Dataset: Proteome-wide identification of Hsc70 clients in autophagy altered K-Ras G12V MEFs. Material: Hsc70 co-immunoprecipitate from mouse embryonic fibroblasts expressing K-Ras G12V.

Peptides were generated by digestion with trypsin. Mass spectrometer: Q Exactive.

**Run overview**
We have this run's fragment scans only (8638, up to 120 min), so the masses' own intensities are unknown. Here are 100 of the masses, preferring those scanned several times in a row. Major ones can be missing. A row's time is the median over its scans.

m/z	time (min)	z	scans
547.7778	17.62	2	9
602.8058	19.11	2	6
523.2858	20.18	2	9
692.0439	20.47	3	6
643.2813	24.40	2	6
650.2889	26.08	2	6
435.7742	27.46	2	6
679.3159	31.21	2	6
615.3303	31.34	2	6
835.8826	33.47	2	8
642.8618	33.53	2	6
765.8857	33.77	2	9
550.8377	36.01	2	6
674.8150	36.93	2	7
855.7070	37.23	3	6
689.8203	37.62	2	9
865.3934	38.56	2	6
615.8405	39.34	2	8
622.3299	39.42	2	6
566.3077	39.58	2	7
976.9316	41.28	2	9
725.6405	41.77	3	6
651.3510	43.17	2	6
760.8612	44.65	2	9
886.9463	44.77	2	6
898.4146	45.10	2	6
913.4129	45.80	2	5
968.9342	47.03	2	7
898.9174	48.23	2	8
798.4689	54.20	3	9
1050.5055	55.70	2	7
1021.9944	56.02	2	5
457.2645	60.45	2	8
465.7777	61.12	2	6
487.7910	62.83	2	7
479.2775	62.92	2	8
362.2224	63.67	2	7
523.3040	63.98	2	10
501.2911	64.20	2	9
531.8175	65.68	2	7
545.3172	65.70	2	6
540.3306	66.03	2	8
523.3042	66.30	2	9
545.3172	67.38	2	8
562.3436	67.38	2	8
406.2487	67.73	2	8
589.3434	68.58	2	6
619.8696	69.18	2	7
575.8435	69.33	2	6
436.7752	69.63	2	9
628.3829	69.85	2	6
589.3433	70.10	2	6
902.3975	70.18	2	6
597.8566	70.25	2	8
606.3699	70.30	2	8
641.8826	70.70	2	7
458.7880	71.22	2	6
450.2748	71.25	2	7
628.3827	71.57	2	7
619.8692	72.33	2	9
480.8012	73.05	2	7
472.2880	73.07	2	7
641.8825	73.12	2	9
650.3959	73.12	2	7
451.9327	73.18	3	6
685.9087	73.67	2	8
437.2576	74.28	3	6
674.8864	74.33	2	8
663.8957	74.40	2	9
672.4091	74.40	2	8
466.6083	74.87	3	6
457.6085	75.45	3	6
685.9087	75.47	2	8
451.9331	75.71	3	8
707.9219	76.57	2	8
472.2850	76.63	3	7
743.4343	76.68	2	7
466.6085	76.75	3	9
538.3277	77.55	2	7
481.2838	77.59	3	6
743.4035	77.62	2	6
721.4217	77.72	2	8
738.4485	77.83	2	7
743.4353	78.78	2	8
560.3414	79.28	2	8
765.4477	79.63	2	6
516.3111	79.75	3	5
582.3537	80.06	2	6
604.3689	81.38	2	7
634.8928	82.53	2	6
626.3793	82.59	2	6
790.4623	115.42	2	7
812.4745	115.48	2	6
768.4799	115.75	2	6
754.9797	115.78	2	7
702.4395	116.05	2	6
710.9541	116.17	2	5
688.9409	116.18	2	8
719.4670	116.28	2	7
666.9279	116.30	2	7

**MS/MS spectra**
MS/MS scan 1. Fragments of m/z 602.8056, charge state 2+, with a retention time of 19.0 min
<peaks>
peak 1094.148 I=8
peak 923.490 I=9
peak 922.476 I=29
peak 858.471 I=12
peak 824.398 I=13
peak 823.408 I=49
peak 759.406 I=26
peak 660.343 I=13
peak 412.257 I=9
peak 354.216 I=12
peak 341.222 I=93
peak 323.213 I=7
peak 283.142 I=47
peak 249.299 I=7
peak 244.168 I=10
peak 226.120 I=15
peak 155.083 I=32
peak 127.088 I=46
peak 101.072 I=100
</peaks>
Proposed sequence: GPQVYTM[+15.9949]APPK [firm, 99%]
Fragment assignments: 244.168 -> y2 +PK | 341.222 -> y3 +P | 412.257 -> y4 +A | 660.343 -> y6 +TM[+15.9949] | 823.408 -> y7 +Y | 922.476 -> y8 +V | 155.083 -> b2 +GP | 283.142 -> b3 +Q | 323.213 -> y3-H2O | 759.406 -> y7-CH4SO | 127.088 -> a2 | 226.120 -> internal PQ | 101.072 -> Q immonium

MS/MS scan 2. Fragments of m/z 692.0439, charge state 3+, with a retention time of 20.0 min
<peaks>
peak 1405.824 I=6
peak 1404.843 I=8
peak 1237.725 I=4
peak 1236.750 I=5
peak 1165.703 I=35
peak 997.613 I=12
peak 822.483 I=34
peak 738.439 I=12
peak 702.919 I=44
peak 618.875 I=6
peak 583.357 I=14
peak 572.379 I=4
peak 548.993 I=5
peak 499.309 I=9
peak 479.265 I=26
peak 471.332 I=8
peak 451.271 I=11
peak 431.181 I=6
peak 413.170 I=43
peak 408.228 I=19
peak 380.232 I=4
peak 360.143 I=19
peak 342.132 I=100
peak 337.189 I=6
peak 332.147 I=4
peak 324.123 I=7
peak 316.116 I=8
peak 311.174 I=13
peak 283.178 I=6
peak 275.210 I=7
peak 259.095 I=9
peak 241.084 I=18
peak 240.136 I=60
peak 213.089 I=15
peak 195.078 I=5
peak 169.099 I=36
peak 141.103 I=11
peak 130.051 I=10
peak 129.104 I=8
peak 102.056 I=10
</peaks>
Proposed sequence: [+42.0106]-SETAPAAPAAPAPAEKTPVKK [firm, 99%]
Fragment assignments: 275.210 -> y2 +KK | 471.332 -> y4 +PV | 572.379 -> y5 +T | 997.613 -> y9 | 499.309 -> y9++ | 1165.703 -> y11 +PA | 583.357 -> y11++ | 1236.750 -> y12 +A | 618.875 -> y12++ | 1404.843 -> y14 +PA | 702.919 -> y14++ | 738.439 -> y15++ +A | 822.483 -> y17++ +PA | 130.051 -> b1 +[+42.0106]-S | 259.095 -> b2 +E | 360.143 -> b3 +T | 431.181 -> b4 +A | 129.104 -> y1-H2O | 241.084 -> b2-H2O | 342.132 -> b3-H2O | 413.170 -> b4-H2O | 102.056 -> a1 | 332.147 -> a3 | 141.103 -> internal AP-CO | 169.099 -> internal AP | 240.136 -> internal APA | 311.174 -> internal APAA | 337.189 -> internal PAAP | 408.228 -> internal PAAPA | 479.265 -> internal PAAPAA

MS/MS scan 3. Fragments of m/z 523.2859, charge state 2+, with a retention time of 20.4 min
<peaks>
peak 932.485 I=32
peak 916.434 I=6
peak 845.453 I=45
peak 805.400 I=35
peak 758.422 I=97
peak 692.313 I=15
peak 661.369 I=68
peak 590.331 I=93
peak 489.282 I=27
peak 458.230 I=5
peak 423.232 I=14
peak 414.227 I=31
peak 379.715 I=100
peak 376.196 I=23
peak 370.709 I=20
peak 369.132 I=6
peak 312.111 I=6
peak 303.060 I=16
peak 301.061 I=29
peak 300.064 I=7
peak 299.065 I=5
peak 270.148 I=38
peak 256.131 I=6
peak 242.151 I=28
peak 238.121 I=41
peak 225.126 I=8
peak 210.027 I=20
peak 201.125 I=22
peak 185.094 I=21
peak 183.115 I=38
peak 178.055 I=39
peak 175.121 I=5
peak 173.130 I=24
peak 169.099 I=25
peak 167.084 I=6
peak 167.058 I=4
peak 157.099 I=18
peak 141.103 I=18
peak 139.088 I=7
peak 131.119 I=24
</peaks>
Proposed sequence: LSSPATLNSR [firm, 99%]
Fragment assignments: 175.121 -> y1 +R | 376.196 -> y3 +NS | 489.282 -> y4 +L | 590.331 -> y5 +T | 661.369 -> y6 +A | 758.422 -> y7 +P | 379.715 -> y7++ | 845.453 -> y8 +S | 423.232 -> y8++ | 932.485 -> y9 +S | 201.125 -> b2 +LS | 370.709 -> y7-H2O++ | 414.227 -> y8-H2O++ | 458.230 -> y9-NH3++ | 183.115 -> b2-H2O | 270.148 -> b3-H2O | 173.130 -> a2 | 141.103 -> internal PA-CO | 157.099 -> internal SP-CO | 167.084 -> internal SP-H2O | 169.099 -> internal PA | 185.094 -> internal SP | 238.121 -> internal SPA-H2O | 256.131 -> internal SPA

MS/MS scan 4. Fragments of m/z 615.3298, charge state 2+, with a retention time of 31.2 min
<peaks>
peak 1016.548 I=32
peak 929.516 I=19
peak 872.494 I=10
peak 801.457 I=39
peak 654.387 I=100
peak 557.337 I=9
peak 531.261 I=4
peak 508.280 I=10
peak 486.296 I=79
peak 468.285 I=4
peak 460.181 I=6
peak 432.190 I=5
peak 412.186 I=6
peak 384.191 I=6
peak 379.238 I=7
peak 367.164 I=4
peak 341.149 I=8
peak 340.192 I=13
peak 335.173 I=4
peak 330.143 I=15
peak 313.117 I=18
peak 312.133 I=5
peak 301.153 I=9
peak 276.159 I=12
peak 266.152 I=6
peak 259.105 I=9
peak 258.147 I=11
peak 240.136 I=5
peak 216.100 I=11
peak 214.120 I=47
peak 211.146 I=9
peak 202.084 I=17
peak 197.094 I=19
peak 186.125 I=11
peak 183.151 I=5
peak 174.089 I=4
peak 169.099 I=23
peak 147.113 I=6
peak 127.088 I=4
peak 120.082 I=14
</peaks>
Proposed sequence: VNSGAFPAPIEK [firm, 99%]
Fragment assignments: 147.113 -> y1 +K | 276.159 -> y2 +E | 486.296 -> y4 +PI | 557.337 -> y5 +A | 654.387 -> y6 +P | 801.457 -> y7 +F | 872.494 -> y8 +A | 929.516 -> y9 +G | 1016.548 -> y10 +S | 214.120 -> b2 +VN | 301.153 -> b3 +S | 258.147 -> y2-H2O | 468.285 -> y4-H2O | 197.094 -> b2-NH3 | 341.149 -> b4-NH3 | 412.186 -> b5-NH3 | 186.125 -> a2 | 169.099 -> internal PA | 174.089 -> internal NS-CO | 183.151 -> internal PI-CO | 202.084 -> internal NS | 211.146 -> internal PI | 216.100 -> internal SGA | 259.105 -> internal NSG | 266.152 -> internal PAP | 330.143 -> internal NSGA | 340.192 -> internal PIE | 379.238 -> internal PAPI | 508.280 -> internal PAPIE | 120.082 -> F immonium

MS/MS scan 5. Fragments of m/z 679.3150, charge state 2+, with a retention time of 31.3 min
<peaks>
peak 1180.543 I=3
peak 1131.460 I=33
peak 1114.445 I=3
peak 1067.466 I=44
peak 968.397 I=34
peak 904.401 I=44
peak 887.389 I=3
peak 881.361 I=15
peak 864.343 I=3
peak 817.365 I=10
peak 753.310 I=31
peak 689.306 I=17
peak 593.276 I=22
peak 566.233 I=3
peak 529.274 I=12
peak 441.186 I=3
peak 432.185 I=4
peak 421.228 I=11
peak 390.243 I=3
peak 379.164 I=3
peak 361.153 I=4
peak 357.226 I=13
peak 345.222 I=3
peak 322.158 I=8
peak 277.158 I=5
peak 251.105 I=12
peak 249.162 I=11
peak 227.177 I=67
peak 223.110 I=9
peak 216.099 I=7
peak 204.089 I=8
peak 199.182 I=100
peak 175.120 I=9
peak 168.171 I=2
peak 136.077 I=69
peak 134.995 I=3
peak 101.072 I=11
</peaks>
Proposed sequence: ILYSQC[+57.0215]GDVM[+15.9949]R [firm, 99%]
Fragment assignments: 175.120 -> y1 +R | 322.158 -> y2 +M[+15.9949] | 421.228 -> y3 +V | 593.276 -> y5 +GD | 753.310 -> y6 +C[+57.0215] | 881.361 -> y7 +Q | 441.186 -> y7++ | 968.397 -> y8 +S | 1131.460 -> y9 +Y | 566.233 -> y9++ | 227.177 -> b2 +IL | 390.243 -> b3 +Y | 357.226 -> y3-CH4SO | 529.274 -> y5-CH4SO | 689.306 -> y6-CH4SO | 817.365 -> y7-CH4SO | 864.343 -> y7-NH3 | 432.185 -> y7-H2O++ | 904.401 -> y8-CH4SO | 1067.466 -> y9-CH4SO | 1114.445 -> y9-NH3 | 1180.543 -> y10-CH4SO | 199.182 -> a2 | 216.099 -> internal SQ | 223.110 -> internal YS-CO | 249.162 -> internal LY-CO | 251.105 -> internal YS | 277.158 -> internal LY | 361.153 -> internal YSQ-H2O | 379.164 -> internal YSQ | 101.072 -> Q immonium | 136.077 -> Y immonium

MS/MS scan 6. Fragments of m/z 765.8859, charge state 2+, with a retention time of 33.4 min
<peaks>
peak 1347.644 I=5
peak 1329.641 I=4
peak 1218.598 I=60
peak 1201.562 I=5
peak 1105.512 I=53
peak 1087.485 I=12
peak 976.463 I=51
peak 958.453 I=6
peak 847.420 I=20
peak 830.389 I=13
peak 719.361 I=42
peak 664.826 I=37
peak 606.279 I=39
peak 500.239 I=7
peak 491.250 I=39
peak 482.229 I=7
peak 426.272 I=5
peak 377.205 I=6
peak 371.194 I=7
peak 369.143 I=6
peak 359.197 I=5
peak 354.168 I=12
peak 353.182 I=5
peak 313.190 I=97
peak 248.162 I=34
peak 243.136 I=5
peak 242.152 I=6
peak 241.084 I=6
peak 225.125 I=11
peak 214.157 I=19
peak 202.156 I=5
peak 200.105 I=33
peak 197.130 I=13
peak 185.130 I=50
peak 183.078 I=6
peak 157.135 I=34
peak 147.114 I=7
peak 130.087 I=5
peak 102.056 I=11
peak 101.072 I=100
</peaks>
Proposed sequence: IAQLEEQLDNETK [firm, 99%]
Fragment assignments: 147.114 -> y1 +K | 248.162 -> y2 +T | 377.205 -> y3 +E | 491.250 -> y4 +N | 606.279 -> y5 +D | 719.361 -> y6 +L | 847.420 -> y7 +Q | 976.463 -> y8 +E | 1105.512 -> y9 +E | 1218.598 -> y10 +L | 185.130 -> b2 +IA | 313.190 -> b3 +Q | 426.272 -> b4 +L | 130.087 -> y1-NH3 | 359.197 -> y3-H2O | 830.389 -> y7-NH3 | 958.453 -> y8-H2O | 1087.485 -> y9-H2O | 1201.562 -> y10-NH3 | 1329.641 -> y11-NH3 | 664.826 -> y11-H2O++ | 157.135 -> a2 | 200.105 -> internal AQ | 214.157 -> internal QL-CO | 225.125 -> internal LE-H2O | 242.152 -> internal QL | 243.136 -> internal LE | 353.182 -> internal QLE-H2O | 371.194 -> internal QLE | 500.239 -> internal QLEE | 101.072 -> Q immonium | 102.056 -> E immonium

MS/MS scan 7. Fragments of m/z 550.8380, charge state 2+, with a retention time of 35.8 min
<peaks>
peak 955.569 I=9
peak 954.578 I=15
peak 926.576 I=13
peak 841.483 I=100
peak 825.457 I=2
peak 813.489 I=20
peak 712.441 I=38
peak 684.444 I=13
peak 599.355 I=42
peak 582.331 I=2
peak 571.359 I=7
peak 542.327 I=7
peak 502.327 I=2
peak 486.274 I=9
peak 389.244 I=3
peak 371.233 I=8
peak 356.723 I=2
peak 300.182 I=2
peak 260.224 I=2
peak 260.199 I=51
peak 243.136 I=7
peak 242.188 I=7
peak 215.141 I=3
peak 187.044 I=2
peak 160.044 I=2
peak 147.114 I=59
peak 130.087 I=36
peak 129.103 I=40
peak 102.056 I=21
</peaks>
Proposed sequence: SRLELLELK [firm, 99%]
Fragment assignments: 147.114 -> y1 +K | 260.199 -> y2 +L | 389.244 -> y3 +E | 502.327 -> y4 +L | 486.274 -> b4 | 599.355 -> b5 +L | 300.182 -> b5++ | 712.441 -> b6 +L | 356.723 -> b6++ | 841.483 -> b7 +E | 129.103 -> y1-H2O | 130.087 -> y1-NH3 | 242.188 -> y2-H2O | 371.233 -> y3-H2O | 582.331 -> b5-NH3 | 571.359 -> a5 | 684.444 -> a6 | 813.489 -> a7 | 542.327 -> precursor-NH3++ | 215.141 -> internal LE-CO | 243.136 -> internal LE | 102.056 -> E immonium

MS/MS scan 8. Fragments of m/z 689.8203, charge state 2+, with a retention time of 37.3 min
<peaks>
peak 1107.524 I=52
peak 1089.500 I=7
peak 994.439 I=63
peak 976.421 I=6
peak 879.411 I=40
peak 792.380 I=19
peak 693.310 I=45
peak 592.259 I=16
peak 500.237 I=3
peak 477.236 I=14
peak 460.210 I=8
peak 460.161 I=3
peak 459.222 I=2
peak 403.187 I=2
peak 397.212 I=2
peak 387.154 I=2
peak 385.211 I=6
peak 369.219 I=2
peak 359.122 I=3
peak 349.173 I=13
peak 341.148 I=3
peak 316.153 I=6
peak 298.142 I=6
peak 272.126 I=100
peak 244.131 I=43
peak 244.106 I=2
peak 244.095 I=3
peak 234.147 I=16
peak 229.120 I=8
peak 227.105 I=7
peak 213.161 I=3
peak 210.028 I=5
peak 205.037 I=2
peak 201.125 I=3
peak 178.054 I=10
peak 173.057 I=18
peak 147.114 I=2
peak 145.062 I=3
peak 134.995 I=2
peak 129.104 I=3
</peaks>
Proposed sequence: DGVLDSVTDQDSK [firm, 99%]
Fragment assignments: 147.114 -> y1 +K | 234.147 -> y2 +S | 349.173 -> y3 +D | 477.236 -> y4 +Q | 592.259 -> y5 +D | 693.310 -> y6 +T | 792.380 -> y7 +V | 879.411 -> y8 +S | 994.439 -> y9 +D | 1107.524 -> y10 +L | 173.057 -> b2 +DG | 272.126 -> b3 +V | 385.211 -> b4 +L | 500.237 -> b5 +D | 129.104 -> y1-H2O | 459.222 -> y4-H2O | 460.210 -> y4-NH3 | 976.421 -> y9-H2O | 145.062 -> a2 | 244.131 -> a3 | 201.125 -> internal VT | 213.161 -> internal VL | 229.120 -> internal LD | 244.095 -> internal DQ | 298.142 -> internal LDS-H2O | 316.153 -> internal LDS | 359.122 -> internal DQD | 403.187 -> internal DSVT

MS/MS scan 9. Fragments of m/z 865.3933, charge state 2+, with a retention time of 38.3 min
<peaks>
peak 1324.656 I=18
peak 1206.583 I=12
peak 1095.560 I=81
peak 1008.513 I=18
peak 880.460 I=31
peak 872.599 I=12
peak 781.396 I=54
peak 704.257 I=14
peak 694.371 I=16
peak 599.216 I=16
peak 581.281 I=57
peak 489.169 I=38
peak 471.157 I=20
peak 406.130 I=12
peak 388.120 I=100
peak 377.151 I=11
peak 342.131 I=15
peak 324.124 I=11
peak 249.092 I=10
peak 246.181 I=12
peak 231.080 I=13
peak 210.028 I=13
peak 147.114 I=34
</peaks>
Proposed sequence: EEM[+15.9949]TQSQVSITCMVK [firm, 99%]
Fragment assignments: 147.114 -> y1 +K | 246.181 -> y2 +V | 581.281 -> y5 +TCM | 694.371 -> y6 +I | 781.396 -> y7 +S | 880.460 -> y8 +V | 1008.513 -> y9 +Q | 1095.560 -> y10 +S | 1324.656 -> y12 +TQ | 406.130 -> b3 +EEM[+15.9949] | 1206.583 -> y11-NH3 | 342.131 -> b3-CH4SO | 388.120 -> b3-H2O | 489.169 -> b4-H2O | 704.257 -> b6-H2O | 231.080 -> internal M[+15.9949]T-H2O | 249.092 -> internal M[+15.9949]T | 377.151 -> internal M[+15.9949]TQ

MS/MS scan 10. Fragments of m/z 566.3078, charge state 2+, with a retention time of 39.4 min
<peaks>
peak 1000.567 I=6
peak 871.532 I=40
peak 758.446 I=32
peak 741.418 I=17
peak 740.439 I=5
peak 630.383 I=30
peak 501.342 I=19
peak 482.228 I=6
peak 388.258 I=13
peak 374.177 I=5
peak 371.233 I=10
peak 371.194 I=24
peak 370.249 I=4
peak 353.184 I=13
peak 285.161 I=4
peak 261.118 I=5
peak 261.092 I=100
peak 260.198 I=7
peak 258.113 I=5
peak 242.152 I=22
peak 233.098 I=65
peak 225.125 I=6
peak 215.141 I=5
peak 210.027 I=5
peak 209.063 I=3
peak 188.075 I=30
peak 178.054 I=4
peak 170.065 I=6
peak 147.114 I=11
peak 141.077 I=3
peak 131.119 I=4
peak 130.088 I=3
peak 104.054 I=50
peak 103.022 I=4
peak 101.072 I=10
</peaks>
Proposed sequence: MELQEIQLK [tentative, 50%]; MEIQEIQLK [tentative, 50%]
The I/L forms fit the peaks equally well.
Fragment assignments (first sequence): 147.114 -> y1 +K | 260.198 -> y2 +L | 388.258 -> y3 +Q | 501.342 -> y4 +I | 630.383 -> y5 +E | 758.446 -> y6 +Q | 871.532 -> y7 +L | 1000.567 -> y8 +E | 261.092 -> b2 +ME | 374.177 -> b3 +L | 130.088 -> y1-NH3 | 370.249 -> y3-H2O | 371.233 -> y3-NH3 | 740.439 -> y6-H2O | 741.418 -> y6-NH3 | 233.098 -> a2 | 242.152 -> internal LQ | 353.184 -> internal ELQ-H2O | 371.194 -> internal ELQ | 101.072 -> Q immonium | 104.054 -> M immonium

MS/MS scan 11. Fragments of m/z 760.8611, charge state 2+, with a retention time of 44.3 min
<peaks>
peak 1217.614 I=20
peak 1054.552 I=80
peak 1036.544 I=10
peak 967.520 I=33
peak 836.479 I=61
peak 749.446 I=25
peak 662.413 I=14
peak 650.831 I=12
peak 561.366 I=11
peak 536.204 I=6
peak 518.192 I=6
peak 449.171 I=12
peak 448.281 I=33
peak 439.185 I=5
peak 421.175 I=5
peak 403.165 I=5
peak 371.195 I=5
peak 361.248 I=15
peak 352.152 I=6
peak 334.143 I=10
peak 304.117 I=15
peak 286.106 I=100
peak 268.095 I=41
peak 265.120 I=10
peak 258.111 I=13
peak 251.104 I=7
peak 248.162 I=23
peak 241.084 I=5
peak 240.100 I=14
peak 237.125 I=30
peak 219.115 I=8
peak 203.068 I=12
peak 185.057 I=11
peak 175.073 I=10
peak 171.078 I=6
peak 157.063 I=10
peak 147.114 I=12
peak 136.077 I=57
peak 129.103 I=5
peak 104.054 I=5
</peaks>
Proposed sequence: DSTYSMSSTLSLTK [firm, 99%]
Fragment assignments: 147.114 -> y1 +K | 248.162 -> y2 +T | 361.248 -> y3 +L | 448.281 -> y4 +S | 561.366 -> y5 +L | 662.413 -> y6 +T | 749.446 -> y7 +S | 836.479 -> y8 +S | 967.520 -> y9 +M | 1054.552 -> y10 +S | 1217.614 -> y11 +Y | 203.068 -> b2 +DS | 304.117 -> b3 +T | 129.103 -> y1-H2O | 1036.544 -> y10-H2O | 650.831 -> y12-H2O++ | 185.057 -> b2-H2O | 286.106 -> b3-H2O | 449.171 -> b4-H2O | 536.204 -> b5-H2O | 175.073 -> a2 | 237.125 -> internal TY-CO | 251.104 -> internal YS | 265.120 -> internal TY | 334.143 -> internal STY-H2O | 352.152 -> internal STY | 439.185 -> internal STYS | 104.054 -> M immonium | 136.077 -> Y immonium

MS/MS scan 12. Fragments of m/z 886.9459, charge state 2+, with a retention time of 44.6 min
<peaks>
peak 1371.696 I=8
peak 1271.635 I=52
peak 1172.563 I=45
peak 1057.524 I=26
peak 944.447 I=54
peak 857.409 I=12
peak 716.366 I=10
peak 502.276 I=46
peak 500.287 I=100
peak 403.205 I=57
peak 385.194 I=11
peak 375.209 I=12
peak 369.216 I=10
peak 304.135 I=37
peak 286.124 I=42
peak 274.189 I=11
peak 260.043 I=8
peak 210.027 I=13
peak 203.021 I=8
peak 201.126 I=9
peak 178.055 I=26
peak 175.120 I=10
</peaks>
Proposed sequence: VTCVVVDISQNDPEVR [firm, 99%]
Fragment assignments: 175.120 -> y1 +R | 274.189 -> y2 +V | 500.287 -> y4 +PE | 857.409 -> y7 +QND | 944.447 -> y8 +S | 1057.524 -> y9 +I | 1172.563 -> y10 +D | 1271.635 -> y11 +V | 201.126 -> b2 +VT | 304.135 -> b3 +C | 403.205 -> b4 +V | 502.276 -> b5 +V | 716.366 -> b7 +VD | 286.124 -> b3-H2O | 385.194 -> b4-H2O | 375.209 -> a4

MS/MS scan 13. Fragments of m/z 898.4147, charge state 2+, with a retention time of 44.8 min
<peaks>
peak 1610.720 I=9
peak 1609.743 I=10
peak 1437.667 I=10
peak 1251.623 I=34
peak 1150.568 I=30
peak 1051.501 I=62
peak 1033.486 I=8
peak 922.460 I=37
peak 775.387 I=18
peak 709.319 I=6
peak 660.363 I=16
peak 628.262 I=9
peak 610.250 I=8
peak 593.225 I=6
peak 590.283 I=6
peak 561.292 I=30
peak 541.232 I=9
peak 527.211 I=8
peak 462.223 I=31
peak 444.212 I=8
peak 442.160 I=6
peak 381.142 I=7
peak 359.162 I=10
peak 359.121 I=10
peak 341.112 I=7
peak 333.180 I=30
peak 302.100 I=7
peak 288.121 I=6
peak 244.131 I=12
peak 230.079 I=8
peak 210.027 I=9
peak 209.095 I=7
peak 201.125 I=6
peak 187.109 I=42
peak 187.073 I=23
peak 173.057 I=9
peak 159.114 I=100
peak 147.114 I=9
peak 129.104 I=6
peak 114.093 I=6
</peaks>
Proposed sequence: SVGDGETVEFDVVEGEK [firm, 99%]
Fragment assignments: 147.114 -> y1 +K | 333.180 -> y3 +GE | 462.223 -> y4 +E | 561.292 -> y5 +V | 660.363 -> y6 +V | 775.387 -> y7 +D | 922.460 -> y8 +F | 1051.501 -> y9 +E | 1150.568 -> y10 +V | 1251.623 -> y11 +T | 1609.743 -> y15 | 187.109 -> b2 +SV | 244.131 -> b3 +G | 359.162 -> b4 +D | 129.104 -> y1-H2O | 444.212 -> y4-H2O | 1033.486 -> y9-H2O | 527.211 -> b6-H2O | 628.262 -> b7-H2O | 159.114 -> a2 | 173.057 -> internal GD | 187.073 -> internal GE | 201.125 -> internal TV | 230.079 -> internal GDG | 288.121 -> internal GET | 302.100 -> internal DGE | 359.121 -> internal GDGE

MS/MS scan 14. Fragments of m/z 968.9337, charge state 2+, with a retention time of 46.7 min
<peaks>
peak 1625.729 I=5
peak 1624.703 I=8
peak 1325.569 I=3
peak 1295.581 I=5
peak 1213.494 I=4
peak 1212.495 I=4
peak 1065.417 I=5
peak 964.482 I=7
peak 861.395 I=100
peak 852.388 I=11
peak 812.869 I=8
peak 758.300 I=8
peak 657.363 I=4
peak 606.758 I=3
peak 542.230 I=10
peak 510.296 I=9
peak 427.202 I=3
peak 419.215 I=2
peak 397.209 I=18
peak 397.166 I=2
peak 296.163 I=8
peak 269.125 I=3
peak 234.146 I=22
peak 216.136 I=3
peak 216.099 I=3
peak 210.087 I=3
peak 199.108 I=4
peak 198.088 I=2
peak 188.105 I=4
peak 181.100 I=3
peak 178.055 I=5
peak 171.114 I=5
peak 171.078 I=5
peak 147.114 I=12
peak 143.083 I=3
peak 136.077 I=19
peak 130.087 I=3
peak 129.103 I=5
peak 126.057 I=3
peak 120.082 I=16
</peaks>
Proposed sequence: NTPPTMDTDGSYFLYSK [firm, 99%]
Fragment assignments: 147.114 -> y1 +K | 234.146 -> y2 +S | 397.209 -> y3 +Y | 510.296 -> y4 +L | 657.363 -> y5 +F | 964.482 -> y8 +GSY | 1295.581 -> y11 +DTD | 812.869 -> y14++ +PTM | 861.395 -> y15++ +P | 216.099 -> b2 +NT | 129.103 -> y1-H2O | 130.087 -> y1-NH3 | 216.136 -> y2-H2O | 852.388 -> y15-H2O++ | 198.088 -> b2-H2O | 188.105 -> a2 | 171.114 -> internal TP-CO | 181.100 -> internal TP-H2O | 199.108 -> internal TP | 296.163 -> internal TPP | 427.202 -> internal PPTM | 542.230 -> internal PPTMD | 120.082 -> F immonium | 136.077 -> Y immonium

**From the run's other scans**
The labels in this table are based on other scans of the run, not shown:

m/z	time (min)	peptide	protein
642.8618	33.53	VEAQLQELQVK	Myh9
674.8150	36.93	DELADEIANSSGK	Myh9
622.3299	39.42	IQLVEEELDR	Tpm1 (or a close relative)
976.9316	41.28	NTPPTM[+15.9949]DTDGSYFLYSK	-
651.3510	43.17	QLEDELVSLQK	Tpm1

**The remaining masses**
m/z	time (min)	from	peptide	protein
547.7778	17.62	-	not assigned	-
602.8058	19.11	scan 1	GPQVYTM[+15.9949]APPK	-
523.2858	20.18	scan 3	LSSPATLNSR	Trypsin (P00761) of Sus scrofa, a contaminant
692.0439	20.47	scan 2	[+42.0106]-SETAPAAPAAPAPAEKTPVKK	H1-4
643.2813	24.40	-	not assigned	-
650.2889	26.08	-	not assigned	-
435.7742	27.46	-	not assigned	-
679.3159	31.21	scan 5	ILYSQC[+57.0215]GDVM[+15.9949]R	Myl6
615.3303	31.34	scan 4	VNSGAFPAPIEK	-
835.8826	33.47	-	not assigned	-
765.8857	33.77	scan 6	IAQLEEQLDNETK	Myh9
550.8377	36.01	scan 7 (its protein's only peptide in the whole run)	SRLELLELK	Sh3d21 (rests on one peptide)
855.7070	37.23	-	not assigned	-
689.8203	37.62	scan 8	DGVLDSVTDQDSK	-
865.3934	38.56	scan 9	EEM[+15.9949]TQSQVSITCMVK	-
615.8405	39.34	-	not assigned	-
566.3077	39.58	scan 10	MELQEIQLK (I or L uncertain)	Tpm1 (or a close relative)
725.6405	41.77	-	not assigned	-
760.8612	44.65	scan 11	DSTYSMSSTLSLTK	-
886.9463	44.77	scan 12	VTCVVVDISQNDPEVR	-
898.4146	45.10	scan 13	SVGDGETVEFDVVEGEK	Ybx3 (or a close relative)
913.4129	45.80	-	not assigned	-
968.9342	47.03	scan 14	NTPPTMDTDGSYFLYSK	-
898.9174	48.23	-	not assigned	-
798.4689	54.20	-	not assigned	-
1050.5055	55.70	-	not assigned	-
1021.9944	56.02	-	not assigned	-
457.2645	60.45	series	probably an ethoxylated polymer, one of a series 44.026 Da apart in neutral mass	-
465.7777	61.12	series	probably an ethoxylated polymer, one of a series 44.026 Da apart in neutral mass	-
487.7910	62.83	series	probably an ethoxylated polymer, one of a series 44.026 Da apart in neutral mass	-
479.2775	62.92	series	probably an ethoxylated polymer, one of a series 44.026 Da apart in neutral mass	-
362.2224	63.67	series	probably an ethoxylated polymer, one of a series 44.026 Da apart in neutral mass	-
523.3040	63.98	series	probably an ethoxylated polymer, one of a series 44.026 Da apart in neutral mass	-
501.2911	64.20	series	probably an ethoxylated polymer, one of a series 44.026 Da apart in neutral mass	-
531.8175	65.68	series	probably an ethoxylated polymer, one of a series 44.026 Da apart in neutral mass	-
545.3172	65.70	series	probably an ethoxylated polymer, one of a series 44.026 Da apart in neutral mass	-
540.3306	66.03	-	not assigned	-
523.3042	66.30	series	probably an ethoxylated polymer, one of a series 44.026 Da apart in neutral mass	-
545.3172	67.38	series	probably an ethoxylated polymer, one of a series 44.026 Da apart in neutral mass	-
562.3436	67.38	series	probably an ethoxylated polymer, one of a series 44.026 Da apart in neutral mass	-
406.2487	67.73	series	probably an ethoxylated polymer, one of a series 44.026 Da apart in neutral mass	-
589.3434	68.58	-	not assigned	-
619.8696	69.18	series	probably an ethoxylated polymer, one of a series 44.026 Da apart in neutral mass	-
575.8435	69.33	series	probably an ethoxylated polymer, one of a series 44.026 Da apart in neutral mass	-
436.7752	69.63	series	probably an ethoxylated polymer, one of a series 44.026 Da apart in neutral mass	-
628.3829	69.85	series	probably an ethoxylated polymer, one of a series 44.026 Da apart in neutral mass	-
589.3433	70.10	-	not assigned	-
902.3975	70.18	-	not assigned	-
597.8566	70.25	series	probably an ethoxylated polymer, one of a series 44.026 Da apart in neutral mass	-
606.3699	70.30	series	probably an ethoxylated polymer, one of a series 44.026 Da apart in neutral mass	-
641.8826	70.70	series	probably an ethoxylated polymer, one of a series 44.026 Da apart in neutral mass	-
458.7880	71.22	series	probably an ethoxylated polymer, one of a series 44.026 Da apart in neutral mass	-
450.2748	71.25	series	probably an ethoxylated polymer, one of a series 44.026 Da apart in neutral mass	-
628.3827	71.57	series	probably an ethoxylated polymer, one of a series 44.026 Da apart in neutral mass	-
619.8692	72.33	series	probably an ethoxylated polymer, one of a series 44.026 Da apart in neutral mass	-
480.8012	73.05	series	probably an ethoxylated polymer, one of a series 44.026 Da apart in neutral mass	-
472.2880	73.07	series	probably an ethoxylated polymer, one of a series 44.026 Da apart in neutral mass	-
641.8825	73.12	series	probably an ethoxylated polymer, one of a series 44.026 Da apart in neutral mass	-
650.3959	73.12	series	probably an ethoxylated polymer, one of a series 44.026 Da apart in neutral mass	-
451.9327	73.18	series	probably an ethoxylated polymer, one of a series 44.026 Da apart in neutral mass	-
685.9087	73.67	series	probably an ethoxylated polymer, one of a series 44.026 Da apart in neutral mass	-
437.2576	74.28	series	probably an ethoxylated polymer, one of a series 44.026 Da apart in neutral mass	-
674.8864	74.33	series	probably an ethoxylated polymer, one of a series 44.026 Da apart in neutral mass	-
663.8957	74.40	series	probably an ethoxylated polymer, one of a series 44.026 Da apart in neutral mass	-
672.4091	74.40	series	probably an ethoxylated polymer, one of a series 44.026 Da apart in neutral mass	-
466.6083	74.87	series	probably an ethoxylated polymer, one of a series 44.026 Da apart in neutral mass	-
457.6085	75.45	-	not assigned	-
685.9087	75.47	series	probably an ethoxylated polymer, one of a series 44.026 Da apart in neutral mass	-
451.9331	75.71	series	probably an ethoxylated polymer, one of a series 44.026 Da apart in neutral mass	-
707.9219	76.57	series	probably an ethoxylated polymer, one of a series 44.026 Da apart in neutral mass	-
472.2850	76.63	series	probably an ethoxylated polymer, one of a series 44.026 Da apart in neutral mass	-
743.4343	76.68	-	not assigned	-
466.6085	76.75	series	probably an ethoxylated polymer, one of a series 44.026 Da apart in neutral mass	-
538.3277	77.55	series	probably an ethoxylated polymer, one of a series 44.026 Da apart in neutral mass	-
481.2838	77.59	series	probably an ethoxylated polymer, one of a series 44.026 Da apart in neutral mass	-
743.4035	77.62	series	probably an ethoxylated polymer, one of a series 44.026 Da apart in neutral mass	-
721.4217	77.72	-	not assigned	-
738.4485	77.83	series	probably an ethoxylated polymer, one of a series 44.026 Da apart in neutral mass	-
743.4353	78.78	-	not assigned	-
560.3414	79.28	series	probably an ethoxylated polymer, one of a series 44.026 Da apart in neutral mass	-
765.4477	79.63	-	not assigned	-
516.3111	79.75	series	probably an ethoxylated polymer, one of a series 44.026 Da apart in neutral mass	-
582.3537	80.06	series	probably an ethoxylated polymer, one of a series 44.026 Da apart in neutral mass	-
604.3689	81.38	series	probably an ethoxylated polymer, one of a series 44.026 Da apart in neutral mass	-
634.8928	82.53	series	probably an ethoxylated polymer, one of a series 44.026 Da apart in neutral mass	-
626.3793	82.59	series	probably an ethoxylated polymer, one of a series 44.026 Da apart in neutral mass	-
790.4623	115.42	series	probably an ethoxylated polymer, one of a series 44.026 Da apart in neutral mass	-
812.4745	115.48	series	probably an ethoxylated polymer, one of a series 44.026 Da apart in neutral mass	-
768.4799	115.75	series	probably an ethoxylated polymer, one of a series 44.026 Da apart in neutral mass	-
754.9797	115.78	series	probably an ethoxylated polymer, one of a series 44.026 Da apart in neutral mass	-
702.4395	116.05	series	probably an ethoxylated polymer, one of a series 44.026 Da apart in neutral mass	-
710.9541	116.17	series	probably an ethoxylated polymer, one of a series 44.026 Da apart in neutral mass	-
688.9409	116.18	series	probably an ethoxylated polymer, one of a series 44.026 Da apart in neutral mass	-
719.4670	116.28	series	probably an ethoxylated polymer, one of a series 44.026 Da apart in neutral mass	-
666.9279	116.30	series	probably an ethoxylated polymer, one of a series 44.026 Da apart in neutral mass	-

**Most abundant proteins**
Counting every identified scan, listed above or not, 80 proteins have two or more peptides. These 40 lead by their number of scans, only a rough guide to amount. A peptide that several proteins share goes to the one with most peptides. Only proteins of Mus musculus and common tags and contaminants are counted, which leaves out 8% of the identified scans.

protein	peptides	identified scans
Myosin-9 (Myh9, Q8VDD5)	69	157
Actin, cytoplasmic 1 (Actb, P60710)	15	92
Plectin (Plec, Q9QXS1)	32	36
Tropomyosin alpha-1 chain (Tpm1, P58771)	10	29
Myosin-10 (Myh10, Q61879)	18	27
Histone H1.2 (H1-2, P15864)	10	24
AHNAK nucleoprotein (Ahnak, E9Q616)	17	20
Trypsin (P00761, Sus scrofa), a common contaminant	4	19
Myosin light polypeptide 6 (Myl6, Q60605)	5	16
THO complex subunit 4 (Alyref, O08583) (or a close relative)	3	14
Vimentin (Vim, P20152)	10	13
Heat shock cognate 71 kDa protein (Hspa8, P63017)	9	13
Keratin, type II cytoskeletal 1 (KRT1, P04264, Homo sapiens), a common contaminant	11	12
Histone H1.5 (H1-5, P43276)	7	12
Keratin, type I cytoskeletal 9 (KRT9, P35527, Homo sapiens), a common contaminant	9	11
Y-box-binding protein 3 (Ybx3, Q9JKB3)	5	11
Protein phosphatase 1 regulatory subunit 12A (Ppp1r12a, Q9DBR7)	8	10
Myosin phosphatase Rho-interacting protein (Mprip, P97434)	7	9
Isoform 2 of Tropomyosin alpha-3 chain (Tpm3, P21107-2) (or a close relative)	6	9
Large ribosomal subunit protein P2 (Rplp2, P99027)	4	9
Keratin, type II cytoskeletal 2 epidermal (KRT2, P35908, Homo sapiens), a common contaminant	7	8
LIM domain and actin-binding protein 1 (Lima1, Q9ERG0)	5	8
Histone H1.4 (H1-4, P43274)	4	7
Moesin (Msn, P26041)	4	7
Albumin (ALB, P02769, Bos taurus), a common contaminant	5	6
Cofilin-1 (Cfl1, P18760)	4	6
Immunoglobulin kappa constant (Igkc, P01837)	4	6
Histone H1.3 (H1-3, P43277)	3	6
Peptidyl-prolyl cis-trans isomerase A (Ppia, P17742)	3	6
Prothymosin alpha (Ptma, P26350)	3	6
High mobility group protein HMGI-C (Hmga2, P52927)	2	6
Tropomyosin alpha-4 chain (Tpm4, Q6IRU2)	4	5
LIM domain only 7 (Lmo7, A0AAQ4VMV9)	4	5
MAb 31C6 heavy chain (HC, A0A0B6VMB2)	3	5
Filamin-A (Flna, Q8BTM8)	4	4
10 kDa heat shock protein, mitochondrial (Hspe1, Q64433)	4	4
Src substrate cortactin (Cttn, Q60598)	4	4
Drebrin (Dbn1, Q9QXS6)	3	4
Leucine-rich repeat flightless-interacting protein 2 (Lrrfip2, Q91WK0)	3	4
SERPINE1 mRNA-binding protein 1 (Serbp1, Q9CY58)	3	4